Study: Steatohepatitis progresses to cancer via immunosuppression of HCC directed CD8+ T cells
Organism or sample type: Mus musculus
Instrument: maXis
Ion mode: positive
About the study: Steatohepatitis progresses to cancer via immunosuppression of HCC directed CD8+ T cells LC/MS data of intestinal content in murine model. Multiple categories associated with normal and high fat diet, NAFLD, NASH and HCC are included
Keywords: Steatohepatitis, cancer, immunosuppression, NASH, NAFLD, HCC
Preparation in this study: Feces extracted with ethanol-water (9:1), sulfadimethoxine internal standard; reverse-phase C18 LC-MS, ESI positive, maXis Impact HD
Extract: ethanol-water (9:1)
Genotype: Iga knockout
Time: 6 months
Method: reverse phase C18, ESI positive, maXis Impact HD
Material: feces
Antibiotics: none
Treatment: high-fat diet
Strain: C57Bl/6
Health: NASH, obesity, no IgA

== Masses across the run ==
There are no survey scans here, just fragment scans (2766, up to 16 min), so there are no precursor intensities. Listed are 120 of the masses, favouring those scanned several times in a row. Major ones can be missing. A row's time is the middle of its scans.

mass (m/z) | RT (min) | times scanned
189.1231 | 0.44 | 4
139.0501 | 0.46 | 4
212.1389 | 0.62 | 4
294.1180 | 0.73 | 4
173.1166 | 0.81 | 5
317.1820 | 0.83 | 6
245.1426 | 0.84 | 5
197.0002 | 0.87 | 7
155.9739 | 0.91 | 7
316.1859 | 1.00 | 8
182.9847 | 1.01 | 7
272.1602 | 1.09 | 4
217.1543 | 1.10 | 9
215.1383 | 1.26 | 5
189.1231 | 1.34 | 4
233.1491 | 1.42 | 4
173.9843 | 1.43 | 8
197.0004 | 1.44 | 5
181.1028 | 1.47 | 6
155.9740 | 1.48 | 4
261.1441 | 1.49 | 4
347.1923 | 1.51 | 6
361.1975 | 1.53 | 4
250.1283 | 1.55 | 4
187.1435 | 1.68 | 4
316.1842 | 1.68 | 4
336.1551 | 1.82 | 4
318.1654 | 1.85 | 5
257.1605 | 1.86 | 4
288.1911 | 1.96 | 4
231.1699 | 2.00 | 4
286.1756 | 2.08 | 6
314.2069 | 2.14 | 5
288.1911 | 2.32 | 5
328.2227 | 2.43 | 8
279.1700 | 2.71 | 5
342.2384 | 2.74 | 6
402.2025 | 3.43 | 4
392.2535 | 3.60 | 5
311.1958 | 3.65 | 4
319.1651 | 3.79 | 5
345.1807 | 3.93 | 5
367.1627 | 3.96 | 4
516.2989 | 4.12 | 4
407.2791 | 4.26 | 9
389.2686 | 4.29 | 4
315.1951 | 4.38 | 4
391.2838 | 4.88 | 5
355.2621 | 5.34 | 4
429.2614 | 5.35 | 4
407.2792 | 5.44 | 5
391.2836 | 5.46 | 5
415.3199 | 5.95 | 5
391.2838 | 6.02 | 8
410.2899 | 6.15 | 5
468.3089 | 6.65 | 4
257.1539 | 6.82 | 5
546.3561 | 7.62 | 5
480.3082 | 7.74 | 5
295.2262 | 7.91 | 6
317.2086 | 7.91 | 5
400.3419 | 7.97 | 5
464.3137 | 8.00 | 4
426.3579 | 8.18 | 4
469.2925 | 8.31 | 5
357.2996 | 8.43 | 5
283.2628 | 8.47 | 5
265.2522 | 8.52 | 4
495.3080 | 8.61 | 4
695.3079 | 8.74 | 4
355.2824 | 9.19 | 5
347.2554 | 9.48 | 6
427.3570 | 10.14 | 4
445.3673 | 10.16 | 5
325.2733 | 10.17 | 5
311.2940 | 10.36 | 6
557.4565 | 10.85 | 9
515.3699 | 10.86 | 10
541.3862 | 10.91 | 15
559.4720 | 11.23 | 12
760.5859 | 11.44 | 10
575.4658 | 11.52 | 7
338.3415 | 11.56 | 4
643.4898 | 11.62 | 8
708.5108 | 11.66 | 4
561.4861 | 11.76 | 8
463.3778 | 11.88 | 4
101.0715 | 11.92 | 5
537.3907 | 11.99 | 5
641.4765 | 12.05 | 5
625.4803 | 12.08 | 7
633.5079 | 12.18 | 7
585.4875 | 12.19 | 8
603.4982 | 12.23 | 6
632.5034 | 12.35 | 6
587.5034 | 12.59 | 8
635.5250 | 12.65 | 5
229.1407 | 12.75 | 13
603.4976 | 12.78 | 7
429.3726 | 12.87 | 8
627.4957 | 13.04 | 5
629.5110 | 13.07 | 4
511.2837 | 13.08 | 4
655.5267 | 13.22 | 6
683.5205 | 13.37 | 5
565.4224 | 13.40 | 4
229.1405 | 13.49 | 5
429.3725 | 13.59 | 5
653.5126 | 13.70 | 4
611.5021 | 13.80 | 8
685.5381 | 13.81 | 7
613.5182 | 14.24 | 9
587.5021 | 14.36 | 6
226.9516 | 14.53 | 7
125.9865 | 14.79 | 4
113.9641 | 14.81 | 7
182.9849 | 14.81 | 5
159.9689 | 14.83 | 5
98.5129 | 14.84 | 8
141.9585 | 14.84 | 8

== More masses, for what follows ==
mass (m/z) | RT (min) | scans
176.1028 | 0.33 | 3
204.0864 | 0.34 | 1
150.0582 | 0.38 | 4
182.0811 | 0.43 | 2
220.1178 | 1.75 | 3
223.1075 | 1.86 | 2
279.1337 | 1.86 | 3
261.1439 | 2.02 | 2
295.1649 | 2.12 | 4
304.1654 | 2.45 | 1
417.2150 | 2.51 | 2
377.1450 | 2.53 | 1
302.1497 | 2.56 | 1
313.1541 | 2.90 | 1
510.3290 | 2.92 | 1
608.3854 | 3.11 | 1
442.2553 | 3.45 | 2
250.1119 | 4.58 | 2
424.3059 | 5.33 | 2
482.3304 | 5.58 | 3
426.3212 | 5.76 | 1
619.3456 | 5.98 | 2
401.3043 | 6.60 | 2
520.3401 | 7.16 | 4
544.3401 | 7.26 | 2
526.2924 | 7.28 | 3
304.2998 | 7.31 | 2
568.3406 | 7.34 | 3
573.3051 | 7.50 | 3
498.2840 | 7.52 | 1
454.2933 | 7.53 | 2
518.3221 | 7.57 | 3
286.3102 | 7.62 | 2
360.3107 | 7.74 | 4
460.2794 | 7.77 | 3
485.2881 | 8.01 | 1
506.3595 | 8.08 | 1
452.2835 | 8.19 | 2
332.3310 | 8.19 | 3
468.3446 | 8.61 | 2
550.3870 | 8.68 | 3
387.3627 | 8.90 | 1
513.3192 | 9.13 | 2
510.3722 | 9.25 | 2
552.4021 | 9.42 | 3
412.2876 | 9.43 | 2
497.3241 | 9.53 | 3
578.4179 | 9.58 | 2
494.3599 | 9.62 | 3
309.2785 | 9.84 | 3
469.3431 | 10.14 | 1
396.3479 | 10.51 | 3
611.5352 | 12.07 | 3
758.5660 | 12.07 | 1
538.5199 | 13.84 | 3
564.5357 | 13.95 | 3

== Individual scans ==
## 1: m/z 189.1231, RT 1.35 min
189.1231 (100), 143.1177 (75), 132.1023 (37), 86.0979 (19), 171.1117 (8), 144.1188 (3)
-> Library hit: Gly-Leu; C8H16N2O3; [M+H]+; CC(C)CC(NC(=O)CN)C(=O)O. No standard was run, so an isomer is possible. Compound class: Organic acids and derivatives > Carboxylic acids and derivatives.
Annotated peaks: 132.1023 C6H14NO2+ loss of C2H3NO; 143.1177 C7H15N2O+ loss of CH2O2; 171.1117 C8H15N2O2+ loss of H2O; 189.1231 C8H17N2O3+ (precursor)

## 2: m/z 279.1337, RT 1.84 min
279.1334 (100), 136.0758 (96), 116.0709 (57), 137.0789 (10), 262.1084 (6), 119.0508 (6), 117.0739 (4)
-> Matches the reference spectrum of tyrosyl-proline. Formula C14H18N2O4, ion [M+H]+, structure NC(Cc1ccc(O)cc1)C(=O)N1CCCC1C(=O)O. Belongs to Organic acids and derivatives / Carboxylic acids and derivatives.
Annotated peaks: 116.0709 C5H10NO2+ from *N1CCCC1C(=O)O; 136.0758 C8H10NO+ tyrosine immonium; 262.1084 C14H16NO4+ loss of NH3; 279.1334 C14H19N2O4+ (precursor)

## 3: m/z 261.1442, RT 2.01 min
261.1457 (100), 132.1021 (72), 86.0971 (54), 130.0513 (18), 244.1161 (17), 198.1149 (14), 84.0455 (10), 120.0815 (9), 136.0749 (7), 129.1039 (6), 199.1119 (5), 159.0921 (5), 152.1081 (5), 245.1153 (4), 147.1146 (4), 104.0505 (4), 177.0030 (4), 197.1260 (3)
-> [M+H]+ of C11H20N2O5; a weak lead is gamma-Glutamylleucine, CC(C)CC(NC(=O)CCC(N)C(=O)O)C(=O)O or something close to it. (p = 0.54). Class: Carboxylic acids and derivatives. A better scan would help confirm this.
Ranked candidates for C11H20N2O5 [M+H]+: 0.38 gamma-Glutamylleucine, CC(C)CC(NC(=O)CCC(N)C(=O)O)C(=O)O; 0.22 gamma-Glu-Ile, CCC(C)C(NC(=O)CCC(N)C(=O)O)C(=O)O; 0.05 2-[[(4S)-4-amino-4-carboxybutanoyl]amino]hexanoic acid, CCCCC(NC(=O)CCC(N)C(=O)O)C(=O)O; 0.35 other
Annotated peaks: 86.0971 C5H12N+; 120.0815 C8H10N+; 132.1021 C6H14NO2+; 136.0749 C8H10NO+; 159.0921 C10H11N2+; 261.1457 C11H21N2O5+ (precursor)

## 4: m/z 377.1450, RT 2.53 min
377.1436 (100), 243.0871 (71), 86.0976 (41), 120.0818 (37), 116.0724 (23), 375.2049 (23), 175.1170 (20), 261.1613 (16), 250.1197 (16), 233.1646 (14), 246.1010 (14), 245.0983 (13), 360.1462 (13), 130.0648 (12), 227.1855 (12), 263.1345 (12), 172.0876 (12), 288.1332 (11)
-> Tentatively Riboflavin, Cc1cc2nc3c(=O)[nH]c(=O)nc-3n(CC(O)C(O)C(O)CO)c2cc1C (C17H20N4O6, [M+H]+).

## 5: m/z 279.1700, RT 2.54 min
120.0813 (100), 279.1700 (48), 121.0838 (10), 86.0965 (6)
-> Putatively H-Phe-Leu-OH (C15H22N2O3, [M+H]+): CC(C)CC(NC(=O)C(N)Cc1ccccc1)C(=O)O Ambiguous: Phenylalanylisoleucine (CCC(C)C(NC(=O)C(N)Cc1ccccc1)C(=O)O) fits too. (Carboxylic acids and derivatives).
Annotated peaks: 86.0965 C5H12N+; 120.0813 C8H10N+; 279.1700 C15H23N2O3+ (precursor)

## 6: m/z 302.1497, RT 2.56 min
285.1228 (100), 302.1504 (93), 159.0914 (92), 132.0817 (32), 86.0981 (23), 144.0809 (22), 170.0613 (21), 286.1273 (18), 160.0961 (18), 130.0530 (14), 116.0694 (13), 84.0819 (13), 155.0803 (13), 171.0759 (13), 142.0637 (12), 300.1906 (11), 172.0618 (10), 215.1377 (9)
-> [M+H]+ of C16H19N3O3; a weak lead is trp-pro, NC(Cc1c[nH]c2ccccc12)C(=O)N1CCCC1C(=O)O or something close to it. (p = 0.60).
Ranked candidates for C16H19N3O3 [M+H]+: 0.33 trp-pro, NC(Cc1c[nH]c2ccccc12)C(=O)N1CCCC1C(=O)O; 0.67 other
Annotated peaks: 130.0530 C8H6N2+•; 132.0817 C9H10N+; 144.0809 C10H10N+; 159.0914 C10H11N2+; 171.0759 C7H11N2O3+; 285.1228 C16H17N2O3+ loss of NH3; 302.1504 C16H20N3O3+ (precursor)

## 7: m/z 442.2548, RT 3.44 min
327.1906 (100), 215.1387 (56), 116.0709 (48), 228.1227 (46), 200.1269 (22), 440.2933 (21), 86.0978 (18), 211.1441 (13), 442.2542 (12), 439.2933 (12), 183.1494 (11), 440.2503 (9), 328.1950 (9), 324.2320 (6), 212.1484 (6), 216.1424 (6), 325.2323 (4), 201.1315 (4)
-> [M+H]+ of C21H35N3O7; a weak lead is COC(=O)CCC(=O)NC(CC(C)C)C(=O)NC(C(=O)N1CCCC1C(=O)O)C(C)C or something close to it. (p = 0.52).
Ranked candidates for C21H35N3O7 [M+H]+: 0.11 COC(=O)CCC(=O)NC(CC(C)C)C(=O)NC(C(=O)N1CCCC1C(=O)O)C(C)C; 0.03 CC(C)CC(NC(=O)CCCC(=O)O)C(=O)NC(C(=O)N1CCCC1C(=O)O)C(C)C (in silico); 0.86 other
Annotated peaks: 116.0709 C5H10NO2+; 183.1494 C10H19N2O+; 211.1441 C11H19N2O2+; 215.1387 C10H19N2O3+; 228.1227 C11H18NO4+; 327.1906 C16H27N2O5+; 442.2542 C21H36N3O7+ (precursor)

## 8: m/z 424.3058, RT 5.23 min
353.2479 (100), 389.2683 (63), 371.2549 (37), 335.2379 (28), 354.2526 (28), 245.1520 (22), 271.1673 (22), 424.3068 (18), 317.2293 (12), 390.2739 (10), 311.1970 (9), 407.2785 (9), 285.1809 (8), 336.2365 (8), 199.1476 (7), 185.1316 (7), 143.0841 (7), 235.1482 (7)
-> Tentatively 7-Ketodeoxycholic acid, CC(CCC(=O)O)C1CCC2C3C(=O)CC4CC(O)CCC4(C)C3CC(O)C12C (C24H38O5, [M+NH4]+). (p = 0.65).
Ranked candidates for C24H38O5 [M+NH4]+: 0.65 7-Ketodeoxycholic acid, CC(CCC(=O)O)C1CCC2C3C(=O)CC4CC(O)CCC4(C)C3CC(O)C12C; 0.35 other
Annotated peaks: 185.1316 C14H17+; 199.1476 C15H19+; 335.2379 C24H31O+; 353.2479 C24H33O2+; 389.2683 C24H37O4+ loss of H2O + NH3; 407.2785 C24H39O5+ loss of NH3; 424.3068 C24H42NO5+ (precursor)

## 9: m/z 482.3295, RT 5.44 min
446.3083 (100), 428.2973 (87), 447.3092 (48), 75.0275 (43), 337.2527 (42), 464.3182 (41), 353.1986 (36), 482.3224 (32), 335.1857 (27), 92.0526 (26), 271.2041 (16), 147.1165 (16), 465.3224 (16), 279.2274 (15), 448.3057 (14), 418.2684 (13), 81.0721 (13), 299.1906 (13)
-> [M+H]+ of C27H47NO4S; a weak lead is CSCCNC(=O)CCC(C)C1CCC2C3C(O)CC4CC(O)CCC4(C)C3CC(O)C12C or something close to it. (p = 0.52). Class: Steroids and steroid derivatives. A better scan would help confirm this.
Ranked candidates for C27H47NO4S [M+H]+: 0.37 CSCCNC(=O)CCC(C)C1CCC2C3C(O)CC4CC(O)CCC4(C)C3CC(O)C12C; 0.11 CSCCNC(=O)CCC(C)C1CCC2C3C(O)C(O)C4CC(O)CCC4(C)C3CCC12C; 0.52 other
Annotated peaks: 92.0526 C3H10NS+; 147.1165 C11H15+; 337.2527 C24H33O+; 428.2973 C27H42NOS+ loss of 3 H2O; 446.3083 C27H44NO2S+ loss of 2 H2O; 464.3182 C27H46NO3S+ loss of H2O

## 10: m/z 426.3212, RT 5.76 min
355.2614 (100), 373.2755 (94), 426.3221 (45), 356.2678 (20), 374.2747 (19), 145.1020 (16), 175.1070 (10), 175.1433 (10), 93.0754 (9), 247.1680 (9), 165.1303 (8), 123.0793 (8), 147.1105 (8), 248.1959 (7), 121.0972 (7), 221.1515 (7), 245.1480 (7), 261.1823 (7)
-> [M+NH4]+ of C24H40O5; a weak lead is cholic acid, CC(CCC(=O)O)C1CCC2C3C(O)CC4CC(O)CCC4(C)C3CC(O)C12C or something close to it.

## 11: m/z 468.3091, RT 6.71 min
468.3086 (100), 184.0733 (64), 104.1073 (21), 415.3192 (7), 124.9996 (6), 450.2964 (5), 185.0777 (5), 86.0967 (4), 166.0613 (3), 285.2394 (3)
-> [M+H]+ of LPC 14:0, C22H46NO7P (rule-based lipid annotation).
Annotated peaks: 86.0967 C5H12N+; 104.1073 C5H14NO+; 124.9996 C2H6O4P+; 184.0733 C5H15NO4P+; 450.2964 C22H45NO6P+ loss of H2O; 468.3086 C22H47NO7P+ (precursor)

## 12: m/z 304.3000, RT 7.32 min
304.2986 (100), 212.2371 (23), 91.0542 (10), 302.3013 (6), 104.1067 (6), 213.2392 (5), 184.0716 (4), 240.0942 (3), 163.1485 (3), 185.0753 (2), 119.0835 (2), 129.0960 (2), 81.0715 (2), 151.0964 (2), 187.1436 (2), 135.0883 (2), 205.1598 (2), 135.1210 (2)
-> [M]+ of C21H38N; a weak lead is Benzododecinium, CCCCCCCCCCCC[N+](C)(C)Cc1ccccc1 or something close to it. (p = 0.58). Class: Benzene and substituted derivatives.
Annotated peaks: 91.0542 C7H7+; 163.1485 C12H19+; 212.2371 C14H30N+ loss of C7H8; 304.2986 C21H38N+ (precursor)

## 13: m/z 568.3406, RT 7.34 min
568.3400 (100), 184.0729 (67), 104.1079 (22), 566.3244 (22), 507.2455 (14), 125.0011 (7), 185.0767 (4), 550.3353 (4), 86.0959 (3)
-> lysophosphatidylcholine; LPC 22:6; C30H50NO7P; [M+H]+. The chain is known only by its carbons and double bonds.
Annotated peaks: 86.0959 C5H12N+; 104.1079 C5H14NO+; 184.0729 C5H15NO4P+; 568.3400 C30H51NO7P+ (precursor)

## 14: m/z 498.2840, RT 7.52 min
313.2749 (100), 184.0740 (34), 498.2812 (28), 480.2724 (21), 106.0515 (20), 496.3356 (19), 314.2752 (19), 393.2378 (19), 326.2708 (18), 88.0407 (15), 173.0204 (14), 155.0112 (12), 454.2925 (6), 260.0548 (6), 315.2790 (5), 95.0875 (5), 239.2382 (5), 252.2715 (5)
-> Tentatively the lipid LPS 16:0 (C22H44NO9P, [M+H]+). A better scan would help confirm this. (p = 0.65).
Annotated peaks: 155.0112 C3H8O5P+; 173.0204 C3H10O6P+; 184.0740 C5H15NO4P+; 313.2749 C19H37O3+; 454.2925 C21H45NO7P+ loss of CO2; 480.2724 C22H43NO8P+ loss of H2O; 498.2812 C22H45NO9P+ (precursor)

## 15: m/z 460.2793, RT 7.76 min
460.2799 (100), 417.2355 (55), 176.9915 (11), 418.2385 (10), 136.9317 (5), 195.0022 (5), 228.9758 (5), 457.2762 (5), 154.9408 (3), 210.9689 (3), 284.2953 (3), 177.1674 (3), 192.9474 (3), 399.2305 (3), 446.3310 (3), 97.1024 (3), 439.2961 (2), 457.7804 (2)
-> Probably LPE O-16:1, C21H44NO6P, as [M+Na]+. (p = 0.75).
Annotated peaks: 176.9915 C3H7NaO5P+; 195.0022 C3H9NaO6P+; 284.2953 C18H38NO+; 417.2355 C19H39NaO6P+ loss of C2H5N; 460.2799 C21H44NNaO6P+ (precursor)

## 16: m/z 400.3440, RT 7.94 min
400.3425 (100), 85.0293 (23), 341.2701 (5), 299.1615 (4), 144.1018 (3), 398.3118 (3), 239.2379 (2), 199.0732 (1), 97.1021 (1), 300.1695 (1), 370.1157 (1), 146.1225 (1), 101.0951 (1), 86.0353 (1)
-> Lipid: CAR 16:0 (C23H45NO4, [M+H]+).
Annotated peaks: 85.0293 C4H5O2+; 101.0951 C6H13O+; 144.1018 C7H14NO2+; 239.2379 C16H31O+; 341.2701 C20H37O4+ loss of C3H9N; 400.3425 C23H46NO4+ (precursor)

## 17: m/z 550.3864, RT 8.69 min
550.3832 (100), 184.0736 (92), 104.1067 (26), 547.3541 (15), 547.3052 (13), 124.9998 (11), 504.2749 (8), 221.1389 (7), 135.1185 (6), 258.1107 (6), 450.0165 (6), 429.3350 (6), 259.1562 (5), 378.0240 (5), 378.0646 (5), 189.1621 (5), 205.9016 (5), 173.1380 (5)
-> Fragments are those of a lysophosphatidylcholine. Mass fits LPC 20:1, C28H56NO7P, as [M+H]+.
Annotated peaks: 104.1067 C5H14NO+; 124.9998 C2H6O4P+; 184.0736 C5H15NO4P+; 258.1107 C8H21NO6P+; 550.3832 C28H57NO7P+ (precursor)

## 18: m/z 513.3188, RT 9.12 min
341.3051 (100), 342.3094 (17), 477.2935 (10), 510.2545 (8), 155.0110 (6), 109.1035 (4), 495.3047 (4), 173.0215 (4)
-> Tentatively the lipid LPG 18:0 (C24H49O9P, [M+H]+). A better scan would help confirm this. (p = 0.56).
Annotated peaks: 155.0110 C3H8O5P+; 173.0215 C3H10O6P+; 341.3051 C21H41O3+

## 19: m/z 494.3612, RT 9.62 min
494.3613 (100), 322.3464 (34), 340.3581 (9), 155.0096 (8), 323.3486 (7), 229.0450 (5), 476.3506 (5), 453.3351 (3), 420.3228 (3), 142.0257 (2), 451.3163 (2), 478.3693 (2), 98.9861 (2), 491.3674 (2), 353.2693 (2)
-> Level 3: C25H52NO6P | [M+H]+ | LPE O-20:1 or isomer. (ether lysophosphatidylethanolamine).
Annotated peaks: 155.0096 C3H8O5P+; 322.3464 C22H44N+; 340.3581 C22H46NO+; 420.3228 C22H47NO4P+ loss of C3H6O2; 476.3506 C25H51NO5P+ loss of H2O; 494.3613 C25H53NO6P+ (precursor)

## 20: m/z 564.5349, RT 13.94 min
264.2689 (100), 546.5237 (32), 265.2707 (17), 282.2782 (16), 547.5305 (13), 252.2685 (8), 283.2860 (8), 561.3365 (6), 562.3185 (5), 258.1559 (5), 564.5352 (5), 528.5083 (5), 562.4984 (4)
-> Cer 18:1;O2/18:1, C36H69NO3, [M+H]+; ceramide by its class-specific fragments.
Annotated peaks: 252.2685 C17H34N+; 264.2689 C18H34N+; 282.2782 C18H36NO+; 546.5237 C36H68NO2+ loss of H2O; 564.5352 C36H70NO3+ (precursor)

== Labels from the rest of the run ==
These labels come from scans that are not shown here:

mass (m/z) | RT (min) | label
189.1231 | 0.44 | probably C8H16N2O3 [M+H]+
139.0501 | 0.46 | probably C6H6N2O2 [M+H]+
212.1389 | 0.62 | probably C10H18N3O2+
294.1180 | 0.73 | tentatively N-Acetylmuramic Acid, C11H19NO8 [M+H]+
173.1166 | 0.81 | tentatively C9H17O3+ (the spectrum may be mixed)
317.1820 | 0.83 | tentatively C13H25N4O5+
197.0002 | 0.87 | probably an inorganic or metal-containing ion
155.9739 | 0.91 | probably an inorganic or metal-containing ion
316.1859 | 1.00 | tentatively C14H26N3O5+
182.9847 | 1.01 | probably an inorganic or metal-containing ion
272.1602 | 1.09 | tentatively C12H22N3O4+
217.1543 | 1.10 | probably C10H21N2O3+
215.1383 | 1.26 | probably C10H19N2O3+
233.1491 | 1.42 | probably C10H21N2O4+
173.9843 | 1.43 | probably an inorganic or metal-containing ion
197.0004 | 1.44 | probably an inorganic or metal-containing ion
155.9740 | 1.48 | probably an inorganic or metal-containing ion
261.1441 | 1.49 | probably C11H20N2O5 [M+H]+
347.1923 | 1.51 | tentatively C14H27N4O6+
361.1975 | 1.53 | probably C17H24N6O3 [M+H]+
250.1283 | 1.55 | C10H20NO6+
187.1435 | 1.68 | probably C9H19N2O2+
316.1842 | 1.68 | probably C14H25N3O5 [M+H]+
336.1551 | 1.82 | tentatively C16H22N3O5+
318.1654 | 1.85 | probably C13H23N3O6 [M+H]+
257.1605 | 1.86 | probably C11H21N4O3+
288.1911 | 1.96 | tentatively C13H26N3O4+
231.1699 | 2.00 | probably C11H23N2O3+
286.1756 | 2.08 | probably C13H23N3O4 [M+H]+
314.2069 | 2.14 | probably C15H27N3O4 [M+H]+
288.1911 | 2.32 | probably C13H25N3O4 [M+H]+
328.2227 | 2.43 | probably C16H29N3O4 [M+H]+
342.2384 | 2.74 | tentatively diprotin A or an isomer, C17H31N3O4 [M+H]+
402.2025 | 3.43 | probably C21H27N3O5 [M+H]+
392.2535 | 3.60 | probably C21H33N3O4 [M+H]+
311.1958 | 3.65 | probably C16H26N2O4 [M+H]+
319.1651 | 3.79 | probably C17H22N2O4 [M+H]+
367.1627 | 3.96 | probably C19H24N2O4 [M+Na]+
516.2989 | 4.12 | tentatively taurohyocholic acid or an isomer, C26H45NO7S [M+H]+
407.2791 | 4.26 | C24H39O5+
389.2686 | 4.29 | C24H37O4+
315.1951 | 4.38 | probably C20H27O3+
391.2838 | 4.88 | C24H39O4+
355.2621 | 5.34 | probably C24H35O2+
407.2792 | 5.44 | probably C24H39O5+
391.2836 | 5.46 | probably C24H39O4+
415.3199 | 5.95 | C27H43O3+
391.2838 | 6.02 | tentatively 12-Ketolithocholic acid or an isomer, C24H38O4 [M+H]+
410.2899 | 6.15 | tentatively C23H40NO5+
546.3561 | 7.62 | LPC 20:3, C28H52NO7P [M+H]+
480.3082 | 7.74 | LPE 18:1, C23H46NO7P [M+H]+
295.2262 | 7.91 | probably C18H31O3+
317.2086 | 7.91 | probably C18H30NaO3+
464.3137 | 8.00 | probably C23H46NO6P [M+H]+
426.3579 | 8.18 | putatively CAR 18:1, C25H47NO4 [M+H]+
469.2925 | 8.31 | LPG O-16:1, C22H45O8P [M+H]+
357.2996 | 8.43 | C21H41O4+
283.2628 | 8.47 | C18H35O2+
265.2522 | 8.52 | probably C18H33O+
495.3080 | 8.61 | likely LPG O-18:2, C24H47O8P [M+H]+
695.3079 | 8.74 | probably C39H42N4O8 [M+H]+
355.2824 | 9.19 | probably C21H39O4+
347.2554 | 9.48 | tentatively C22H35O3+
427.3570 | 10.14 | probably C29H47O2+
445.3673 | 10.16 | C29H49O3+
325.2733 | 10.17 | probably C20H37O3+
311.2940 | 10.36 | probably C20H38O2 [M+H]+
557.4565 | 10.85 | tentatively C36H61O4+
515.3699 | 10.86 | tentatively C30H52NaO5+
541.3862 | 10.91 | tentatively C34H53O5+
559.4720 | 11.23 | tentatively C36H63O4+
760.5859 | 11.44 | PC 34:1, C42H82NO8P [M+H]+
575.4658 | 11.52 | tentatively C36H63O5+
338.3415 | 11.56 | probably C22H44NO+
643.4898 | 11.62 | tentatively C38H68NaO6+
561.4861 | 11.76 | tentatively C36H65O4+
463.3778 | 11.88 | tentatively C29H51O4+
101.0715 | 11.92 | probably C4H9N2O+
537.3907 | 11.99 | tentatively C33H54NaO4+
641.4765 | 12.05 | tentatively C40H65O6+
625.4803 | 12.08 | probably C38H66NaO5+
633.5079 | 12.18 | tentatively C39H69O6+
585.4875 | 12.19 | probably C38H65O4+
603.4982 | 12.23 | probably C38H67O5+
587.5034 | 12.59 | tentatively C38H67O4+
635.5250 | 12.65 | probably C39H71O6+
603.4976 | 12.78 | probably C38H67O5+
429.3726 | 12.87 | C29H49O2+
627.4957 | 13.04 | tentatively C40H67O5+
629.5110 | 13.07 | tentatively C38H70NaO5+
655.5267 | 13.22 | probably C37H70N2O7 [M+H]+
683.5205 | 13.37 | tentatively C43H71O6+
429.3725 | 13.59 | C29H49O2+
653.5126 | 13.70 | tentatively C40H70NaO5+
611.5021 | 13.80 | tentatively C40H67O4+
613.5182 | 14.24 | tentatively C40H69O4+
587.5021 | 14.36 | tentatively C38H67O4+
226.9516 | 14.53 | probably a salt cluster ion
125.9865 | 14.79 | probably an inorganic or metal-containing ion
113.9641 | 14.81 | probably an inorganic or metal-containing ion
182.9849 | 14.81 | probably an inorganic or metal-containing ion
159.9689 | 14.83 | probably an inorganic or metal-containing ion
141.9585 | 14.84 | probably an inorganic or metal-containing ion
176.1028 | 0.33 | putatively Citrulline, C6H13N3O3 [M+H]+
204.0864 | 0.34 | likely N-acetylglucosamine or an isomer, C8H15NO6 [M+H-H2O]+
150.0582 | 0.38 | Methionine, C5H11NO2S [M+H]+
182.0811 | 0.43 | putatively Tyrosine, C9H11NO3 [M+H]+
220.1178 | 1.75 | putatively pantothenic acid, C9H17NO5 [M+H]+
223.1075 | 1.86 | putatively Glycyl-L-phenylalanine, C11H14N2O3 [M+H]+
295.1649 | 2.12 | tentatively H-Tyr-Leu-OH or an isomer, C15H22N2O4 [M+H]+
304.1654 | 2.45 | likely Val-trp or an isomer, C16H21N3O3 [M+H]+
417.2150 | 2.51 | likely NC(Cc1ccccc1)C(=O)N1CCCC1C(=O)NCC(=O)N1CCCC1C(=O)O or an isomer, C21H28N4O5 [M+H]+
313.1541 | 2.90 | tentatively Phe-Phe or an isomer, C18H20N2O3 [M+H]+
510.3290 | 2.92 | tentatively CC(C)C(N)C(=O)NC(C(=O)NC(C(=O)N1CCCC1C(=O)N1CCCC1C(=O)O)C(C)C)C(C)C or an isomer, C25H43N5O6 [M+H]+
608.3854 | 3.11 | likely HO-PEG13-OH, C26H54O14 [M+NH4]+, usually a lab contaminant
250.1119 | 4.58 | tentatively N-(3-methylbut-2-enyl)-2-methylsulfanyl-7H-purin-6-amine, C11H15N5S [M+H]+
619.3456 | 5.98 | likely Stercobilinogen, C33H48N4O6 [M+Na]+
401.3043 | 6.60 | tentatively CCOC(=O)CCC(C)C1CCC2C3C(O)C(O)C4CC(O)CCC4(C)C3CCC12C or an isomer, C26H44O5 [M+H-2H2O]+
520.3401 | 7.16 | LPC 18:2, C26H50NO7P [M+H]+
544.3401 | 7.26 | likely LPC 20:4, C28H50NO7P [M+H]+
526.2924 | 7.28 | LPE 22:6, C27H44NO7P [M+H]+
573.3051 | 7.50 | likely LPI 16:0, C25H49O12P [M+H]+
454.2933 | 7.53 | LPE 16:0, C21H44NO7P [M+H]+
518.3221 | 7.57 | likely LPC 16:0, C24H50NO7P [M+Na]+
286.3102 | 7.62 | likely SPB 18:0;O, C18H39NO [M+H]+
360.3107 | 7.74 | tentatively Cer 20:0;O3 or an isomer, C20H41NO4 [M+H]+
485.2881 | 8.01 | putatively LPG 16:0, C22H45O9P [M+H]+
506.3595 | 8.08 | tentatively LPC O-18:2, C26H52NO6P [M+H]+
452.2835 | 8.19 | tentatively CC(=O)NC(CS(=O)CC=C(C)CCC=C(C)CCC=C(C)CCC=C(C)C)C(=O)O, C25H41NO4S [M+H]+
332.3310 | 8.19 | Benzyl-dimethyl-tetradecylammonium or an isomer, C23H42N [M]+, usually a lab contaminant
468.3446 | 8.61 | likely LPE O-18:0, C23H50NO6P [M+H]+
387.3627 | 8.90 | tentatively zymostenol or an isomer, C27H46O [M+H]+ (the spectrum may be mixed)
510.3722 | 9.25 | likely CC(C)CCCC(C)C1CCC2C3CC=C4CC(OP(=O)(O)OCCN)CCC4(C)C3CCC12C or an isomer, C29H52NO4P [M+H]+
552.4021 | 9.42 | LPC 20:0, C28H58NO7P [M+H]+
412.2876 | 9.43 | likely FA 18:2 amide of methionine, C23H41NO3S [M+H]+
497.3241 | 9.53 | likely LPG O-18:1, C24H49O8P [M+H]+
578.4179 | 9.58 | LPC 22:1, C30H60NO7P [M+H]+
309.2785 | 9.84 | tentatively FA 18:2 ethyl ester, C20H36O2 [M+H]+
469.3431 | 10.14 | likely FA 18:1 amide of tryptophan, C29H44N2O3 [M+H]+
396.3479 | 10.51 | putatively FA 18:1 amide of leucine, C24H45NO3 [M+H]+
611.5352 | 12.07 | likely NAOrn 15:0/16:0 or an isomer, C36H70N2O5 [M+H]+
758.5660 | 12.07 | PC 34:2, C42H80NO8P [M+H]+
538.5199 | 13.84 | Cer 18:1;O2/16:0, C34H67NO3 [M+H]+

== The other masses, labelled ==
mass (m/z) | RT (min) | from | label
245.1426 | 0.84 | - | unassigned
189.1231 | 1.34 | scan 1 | putatively Gly-Leu or an isomer, C8H16N2O3 [M+H]+
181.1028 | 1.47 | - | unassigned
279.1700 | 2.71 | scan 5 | putatively H-Phe-Leu-OH or an isomer, C15H22N2O3 [M+H]+
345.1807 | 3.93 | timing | probably [M+H]+ of the molecule that gives 367.1627 (C19H24N2O4)
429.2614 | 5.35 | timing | probably [M+Na]+ of the molecule that gives 424.3059 (tentatively 7-Ketodeoxycholic acid)
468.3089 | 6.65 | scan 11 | LPC 14:0, C22H46NO7P [M+H]+
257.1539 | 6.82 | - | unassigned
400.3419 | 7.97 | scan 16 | CAR 16:0, C23H45NO4 [M+H]+
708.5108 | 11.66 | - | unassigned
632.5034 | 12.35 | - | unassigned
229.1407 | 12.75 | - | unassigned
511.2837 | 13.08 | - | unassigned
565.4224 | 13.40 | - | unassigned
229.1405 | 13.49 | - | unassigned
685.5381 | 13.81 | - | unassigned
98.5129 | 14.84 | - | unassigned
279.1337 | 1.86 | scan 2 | putatively tyrosyl-proline, C14H18N2O4 [M+H]+
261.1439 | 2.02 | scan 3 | tentatively gamma-Glutamylleucine or an isomer, C11H20N2O5 [M+H]+
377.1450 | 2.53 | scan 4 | tentatively Riboflavin, C17H20N4O6 [M+H]+
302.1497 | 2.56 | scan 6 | tentatively trp-pro or an isomer, C16H19N3O3 [M+H]+
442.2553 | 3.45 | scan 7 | tentatively COC(=O)CCC(=O)NC(CC(C)C)C(=O)NC(C(=O)N1CCCC1C(=O)O)C(C)C or an isomer, C21H35N3O7 [M+H]+
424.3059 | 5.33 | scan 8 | tentatively 7-Ketodeoxycholic acid, C24H38O5 [M+NH4]+
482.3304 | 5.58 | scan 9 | tentatively CSCCNC(=O)CCC(C)C1CCC2C3C(O)CC4CC(O)CCC4(C)C3CC(O)C12C or an isomer, C27H47NO4S [M+H]+
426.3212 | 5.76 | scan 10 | tentatively cholic acid or an isomer, C24H40O5 [M+NH4]+
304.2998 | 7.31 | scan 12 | tentatively Benzododecinium or an isomer, C21H38N [M]+, usually a lab contaminant
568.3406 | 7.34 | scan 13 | LPC 22:6, C30H50NO7P [M+H]+
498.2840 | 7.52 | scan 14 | tentatively LPS 16:0, C22H44NO9P [M+H]+
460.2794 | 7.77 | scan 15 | likely LPE O-16:1, C21H44NO6P [M+Na]+
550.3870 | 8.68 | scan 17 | LPC 20:1, C28H56NO7P [M+H]+
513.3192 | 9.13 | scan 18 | tentatively LPG 18:0, C24H49O9P [M+H]+
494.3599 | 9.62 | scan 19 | tentatively LPE O-20:1 or an isomer, C25H52NO6P [M+H]+
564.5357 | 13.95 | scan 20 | Cer 18:1;O2/18:1, C36H69NO3 [M+H]+

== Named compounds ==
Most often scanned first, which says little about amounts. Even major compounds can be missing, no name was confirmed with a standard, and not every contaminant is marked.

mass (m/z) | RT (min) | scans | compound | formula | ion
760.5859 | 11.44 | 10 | PC 34:1 | C42H82NO8P | [M+H]+
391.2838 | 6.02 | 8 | tentatively 12-Ketolithocholic acid or an isomer | C24H38O4 | [M+H]+
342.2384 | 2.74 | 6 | tentatively diprotin A or an isomer | C17H31N3O4 | [M+H]+
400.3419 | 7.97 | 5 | CAR 16:0 | C23H45NO4 | [M+H]+
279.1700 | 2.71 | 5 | putatively H-Phe-Leu-OH or an isomer | C15H22N2O3 | [M+H]+
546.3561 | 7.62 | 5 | LPC 20:3 | C28H52NO7P | [M+H]+
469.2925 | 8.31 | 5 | LPG O-16:1 | C22H45O8P | [M+H]+
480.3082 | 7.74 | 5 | LPE 18:1 | C23H46NO7P | [M+H]+
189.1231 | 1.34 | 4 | putatively Gly-Leu or an isomer | C8H16N2O3 | [M+H]+
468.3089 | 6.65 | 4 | LPC 14:0 | C22H46NO7P | [M+H]+
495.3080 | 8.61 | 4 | likely LPG O-18:2 | C24H47O8P | [M+H]+
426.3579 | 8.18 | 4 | putatively CAR 18:1 | C25H47NO4 | [M+H]+
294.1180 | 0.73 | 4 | tentatively N-Acetylmuramic Acid | C11H19NO8 | [M+H]+
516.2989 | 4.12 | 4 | tentatively taurohyocholic acid or an isomer | C26H45NO7S | [M+H]+
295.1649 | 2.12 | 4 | tentatively H-Tyr-Leu-OH or an isomer | C15H22N2O4 | [M+H]+
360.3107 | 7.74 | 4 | tentatively Cer 20:0;O3 or an isomer | C20H41NO4 | [M+H]+
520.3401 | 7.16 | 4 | LPC 18:2 | C26H50NO7P | [M+H]+
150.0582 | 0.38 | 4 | Methionine | C5H11NO2S | [M+H]+
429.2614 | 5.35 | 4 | tentatively 7-Ketodeoxycholic acid | C24H38O5 | probably [M+Na]+
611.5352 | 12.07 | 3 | likely NAOrn 15:0/16:0 or an isomer | C36H70N2O5 | [M+H]+
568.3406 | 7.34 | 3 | LPC 22:6 | C30H50NO7P | [M+H]+
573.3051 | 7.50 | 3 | likely LPI 16:0 | C25H49O12P | [M+H]+
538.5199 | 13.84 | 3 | Cer 18:1;O2/16:0 | C34H67NO3 | [M+H]+
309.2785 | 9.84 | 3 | tentatively FA 18:2 ethyl ester | C20H36O2 | [M+H]+
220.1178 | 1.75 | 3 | putatively pantothenic acid | C9H17NO5 | [M+H]+
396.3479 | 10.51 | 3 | putatively FA 18:1 amide of leucine | C24H45NO3 | [M+H]+
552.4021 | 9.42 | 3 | LPC 20:0 | C28H58NO7P | [M+H]+
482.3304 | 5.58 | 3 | tentatively CSCCNC(=O)CCC(C)C1CCC2C3C(O)CC4CC(O)CCC4(C)C3CC(O)C12C or an isomer | C27H47NO4S | [M+H]+
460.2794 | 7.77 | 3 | likely LPE O-16:1 | C21H44NO6P | [M+Na]+
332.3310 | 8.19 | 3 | Benzyl-dimethyl-tetradecylammonium or an isomer, usually a lab contaminant | C23H42N | [M]+
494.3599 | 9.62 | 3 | tentatively LPE O-20:1 or an isomer | C25H52NO6P | [M+H]+
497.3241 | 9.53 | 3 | likely LPG O-18:1 | C24H49O8P | [M+H]+
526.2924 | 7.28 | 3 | LPE 22:6 | C27H44NO7P | [M+H]+
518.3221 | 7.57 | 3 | likely LPC 16:0 | C24H50NO7P | [M+Na]+
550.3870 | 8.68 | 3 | LPC 20:1 | C28H56NO7P | [M+H]+
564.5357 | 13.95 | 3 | Cer 18:1;O2/18:1 | C36H69NO3 | [M+H]+
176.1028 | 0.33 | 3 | putatively Citrulline | C6H13N3O3 | [M+H]+
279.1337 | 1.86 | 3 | putatively tyrosyl-proline | C14H18N2O4 | [M+H]+
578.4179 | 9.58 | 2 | LPC 22:1 | C30H60NO7P | [M+H]+
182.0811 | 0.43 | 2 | putatively Tyrosine | C9H11NO3 | [M+H]+
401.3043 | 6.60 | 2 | tentatively CCOC(=O)CCC(C)C1CCC2C3C(O)C(O)C4CC(O)CCC4(C)C3CCC12C or an isomer | C26H44O5 | [M+H-2H2O]+
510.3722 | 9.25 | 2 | likely CC(C)CCCC(C)C1CCC2C3CC=C4CC(OP(=O)(O)OCCN)CCC4(C)C3CCC12C or an isomer | C29H52NO4P | [M+H]+
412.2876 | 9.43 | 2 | likely FA 18:2 amide of methionine | C23H41NO3S | [M+H]+
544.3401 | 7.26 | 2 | likely LPC 20:4 | C28H50NO7P | [M+H]+
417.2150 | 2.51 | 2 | likely NC(Cc1ccccc1)C(=O)N1CCCC1C(=O)NCC(=O)N1CCCC1C(=O)O or an isomer | C21H28N4O5 | [M+H]+
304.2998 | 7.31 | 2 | tentatively Benzododecinium or an isomer, usually a lab contaminant | C21H38N | [M]+
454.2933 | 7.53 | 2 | LPE 16:0 | C21H44NO7P | [M+H]+
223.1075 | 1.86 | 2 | putatively Glycyl-L-phenylalanine | C11H14N2O3 | [M+H]+
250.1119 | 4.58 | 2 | tentatively N-(3-methylbut-2-enyl)-2-methylsulfanyl-7H-purin-6-amine | C11H15N5S | [M+H]+
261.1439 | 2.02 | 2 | tentatively gamma-Glutamylleucine or an isomer | C11H20N2O5 | [M+H]+
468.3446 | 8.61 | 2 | likely LPE O-18:0 | C23H50NO6P | [M+H]+
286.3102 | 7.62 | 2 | likely SPB 18:0;O | C18H39NO | [M+H]+
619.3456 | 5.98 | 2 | likely Stercobilinogen | C33H48N4O6 | [M+Na]+
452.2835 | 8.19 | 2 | tentatively CC(=O)NC(CS(=O)CC=C(C)CCC=C(C)CCC=C(C)CCC=C(C)C)C(=O)O | C25H41NO4S | [M+H]+
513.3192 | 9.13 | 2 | tentatively LPG 18:0 | C24H49O9P | [M+H]+
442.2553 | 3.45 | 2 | tentatively COC(=O)CCC(=O)NC(CC(C)C)C(=O)NC(C(=O)N1CCCC1C(=O)O)C(C)C or an isomer | C21H35N3O7 | [M+H]+
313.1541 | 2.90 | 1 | tentatively Phe-Phe or an isomer | C18H20N2O3 | [M+H]+
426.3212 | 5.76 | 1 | tentatively cholic acid or an isomer | C24H40O5 | [M+NH4]+
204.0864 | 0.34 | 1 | likely N-acetylglucosamine or an isomer | C8H15NO6 | [M+H-H2O]+
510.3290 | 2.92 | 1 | tentatively CC(C)C(N)C(=O)NC(C(=O)NC(C(=O)N1CCCC1C(=O)N1CCCC1C(=O)O)C(C)C)C(C)C or an isomer | C25H43N5O6 | [M+H]+
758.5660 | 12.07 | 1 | PC 34:2 | C42H80NO8P | [M+H]+
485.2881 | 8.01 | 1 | putatively LPG 16:0 | C22H45O9P | [M+H]+
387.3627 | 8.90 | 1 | tentatively zymostenol or an isomer (the spectrum may be mixed) | C27H46O | [M+H]+
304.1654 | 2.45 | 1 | likely Val-trp or an isomer | C16H21N3O3 | [M+H]+
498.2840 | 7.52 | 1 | tentatively LPS 16:0 | C22H44NO9P | [M+H]+
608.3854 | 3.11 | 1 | likely HO-PEG13-OH, usually a lab contaminant | C26H54O14 | [M+NH4]+
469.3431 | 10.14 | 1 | likely FA 18:1 amide of tryptophan | C29H44N2O3 | [M+H]+
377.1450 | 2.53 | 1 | tentatively Riboflavin | C17H20N4O6 | [M+H]+
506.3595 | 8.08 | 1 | tentatively LPC O-18:2 | C26H52NO6P | [M+H]+
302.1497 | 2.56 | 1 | tentatively trp-pro or an isomer | C16H19N3O3 | [M+H]+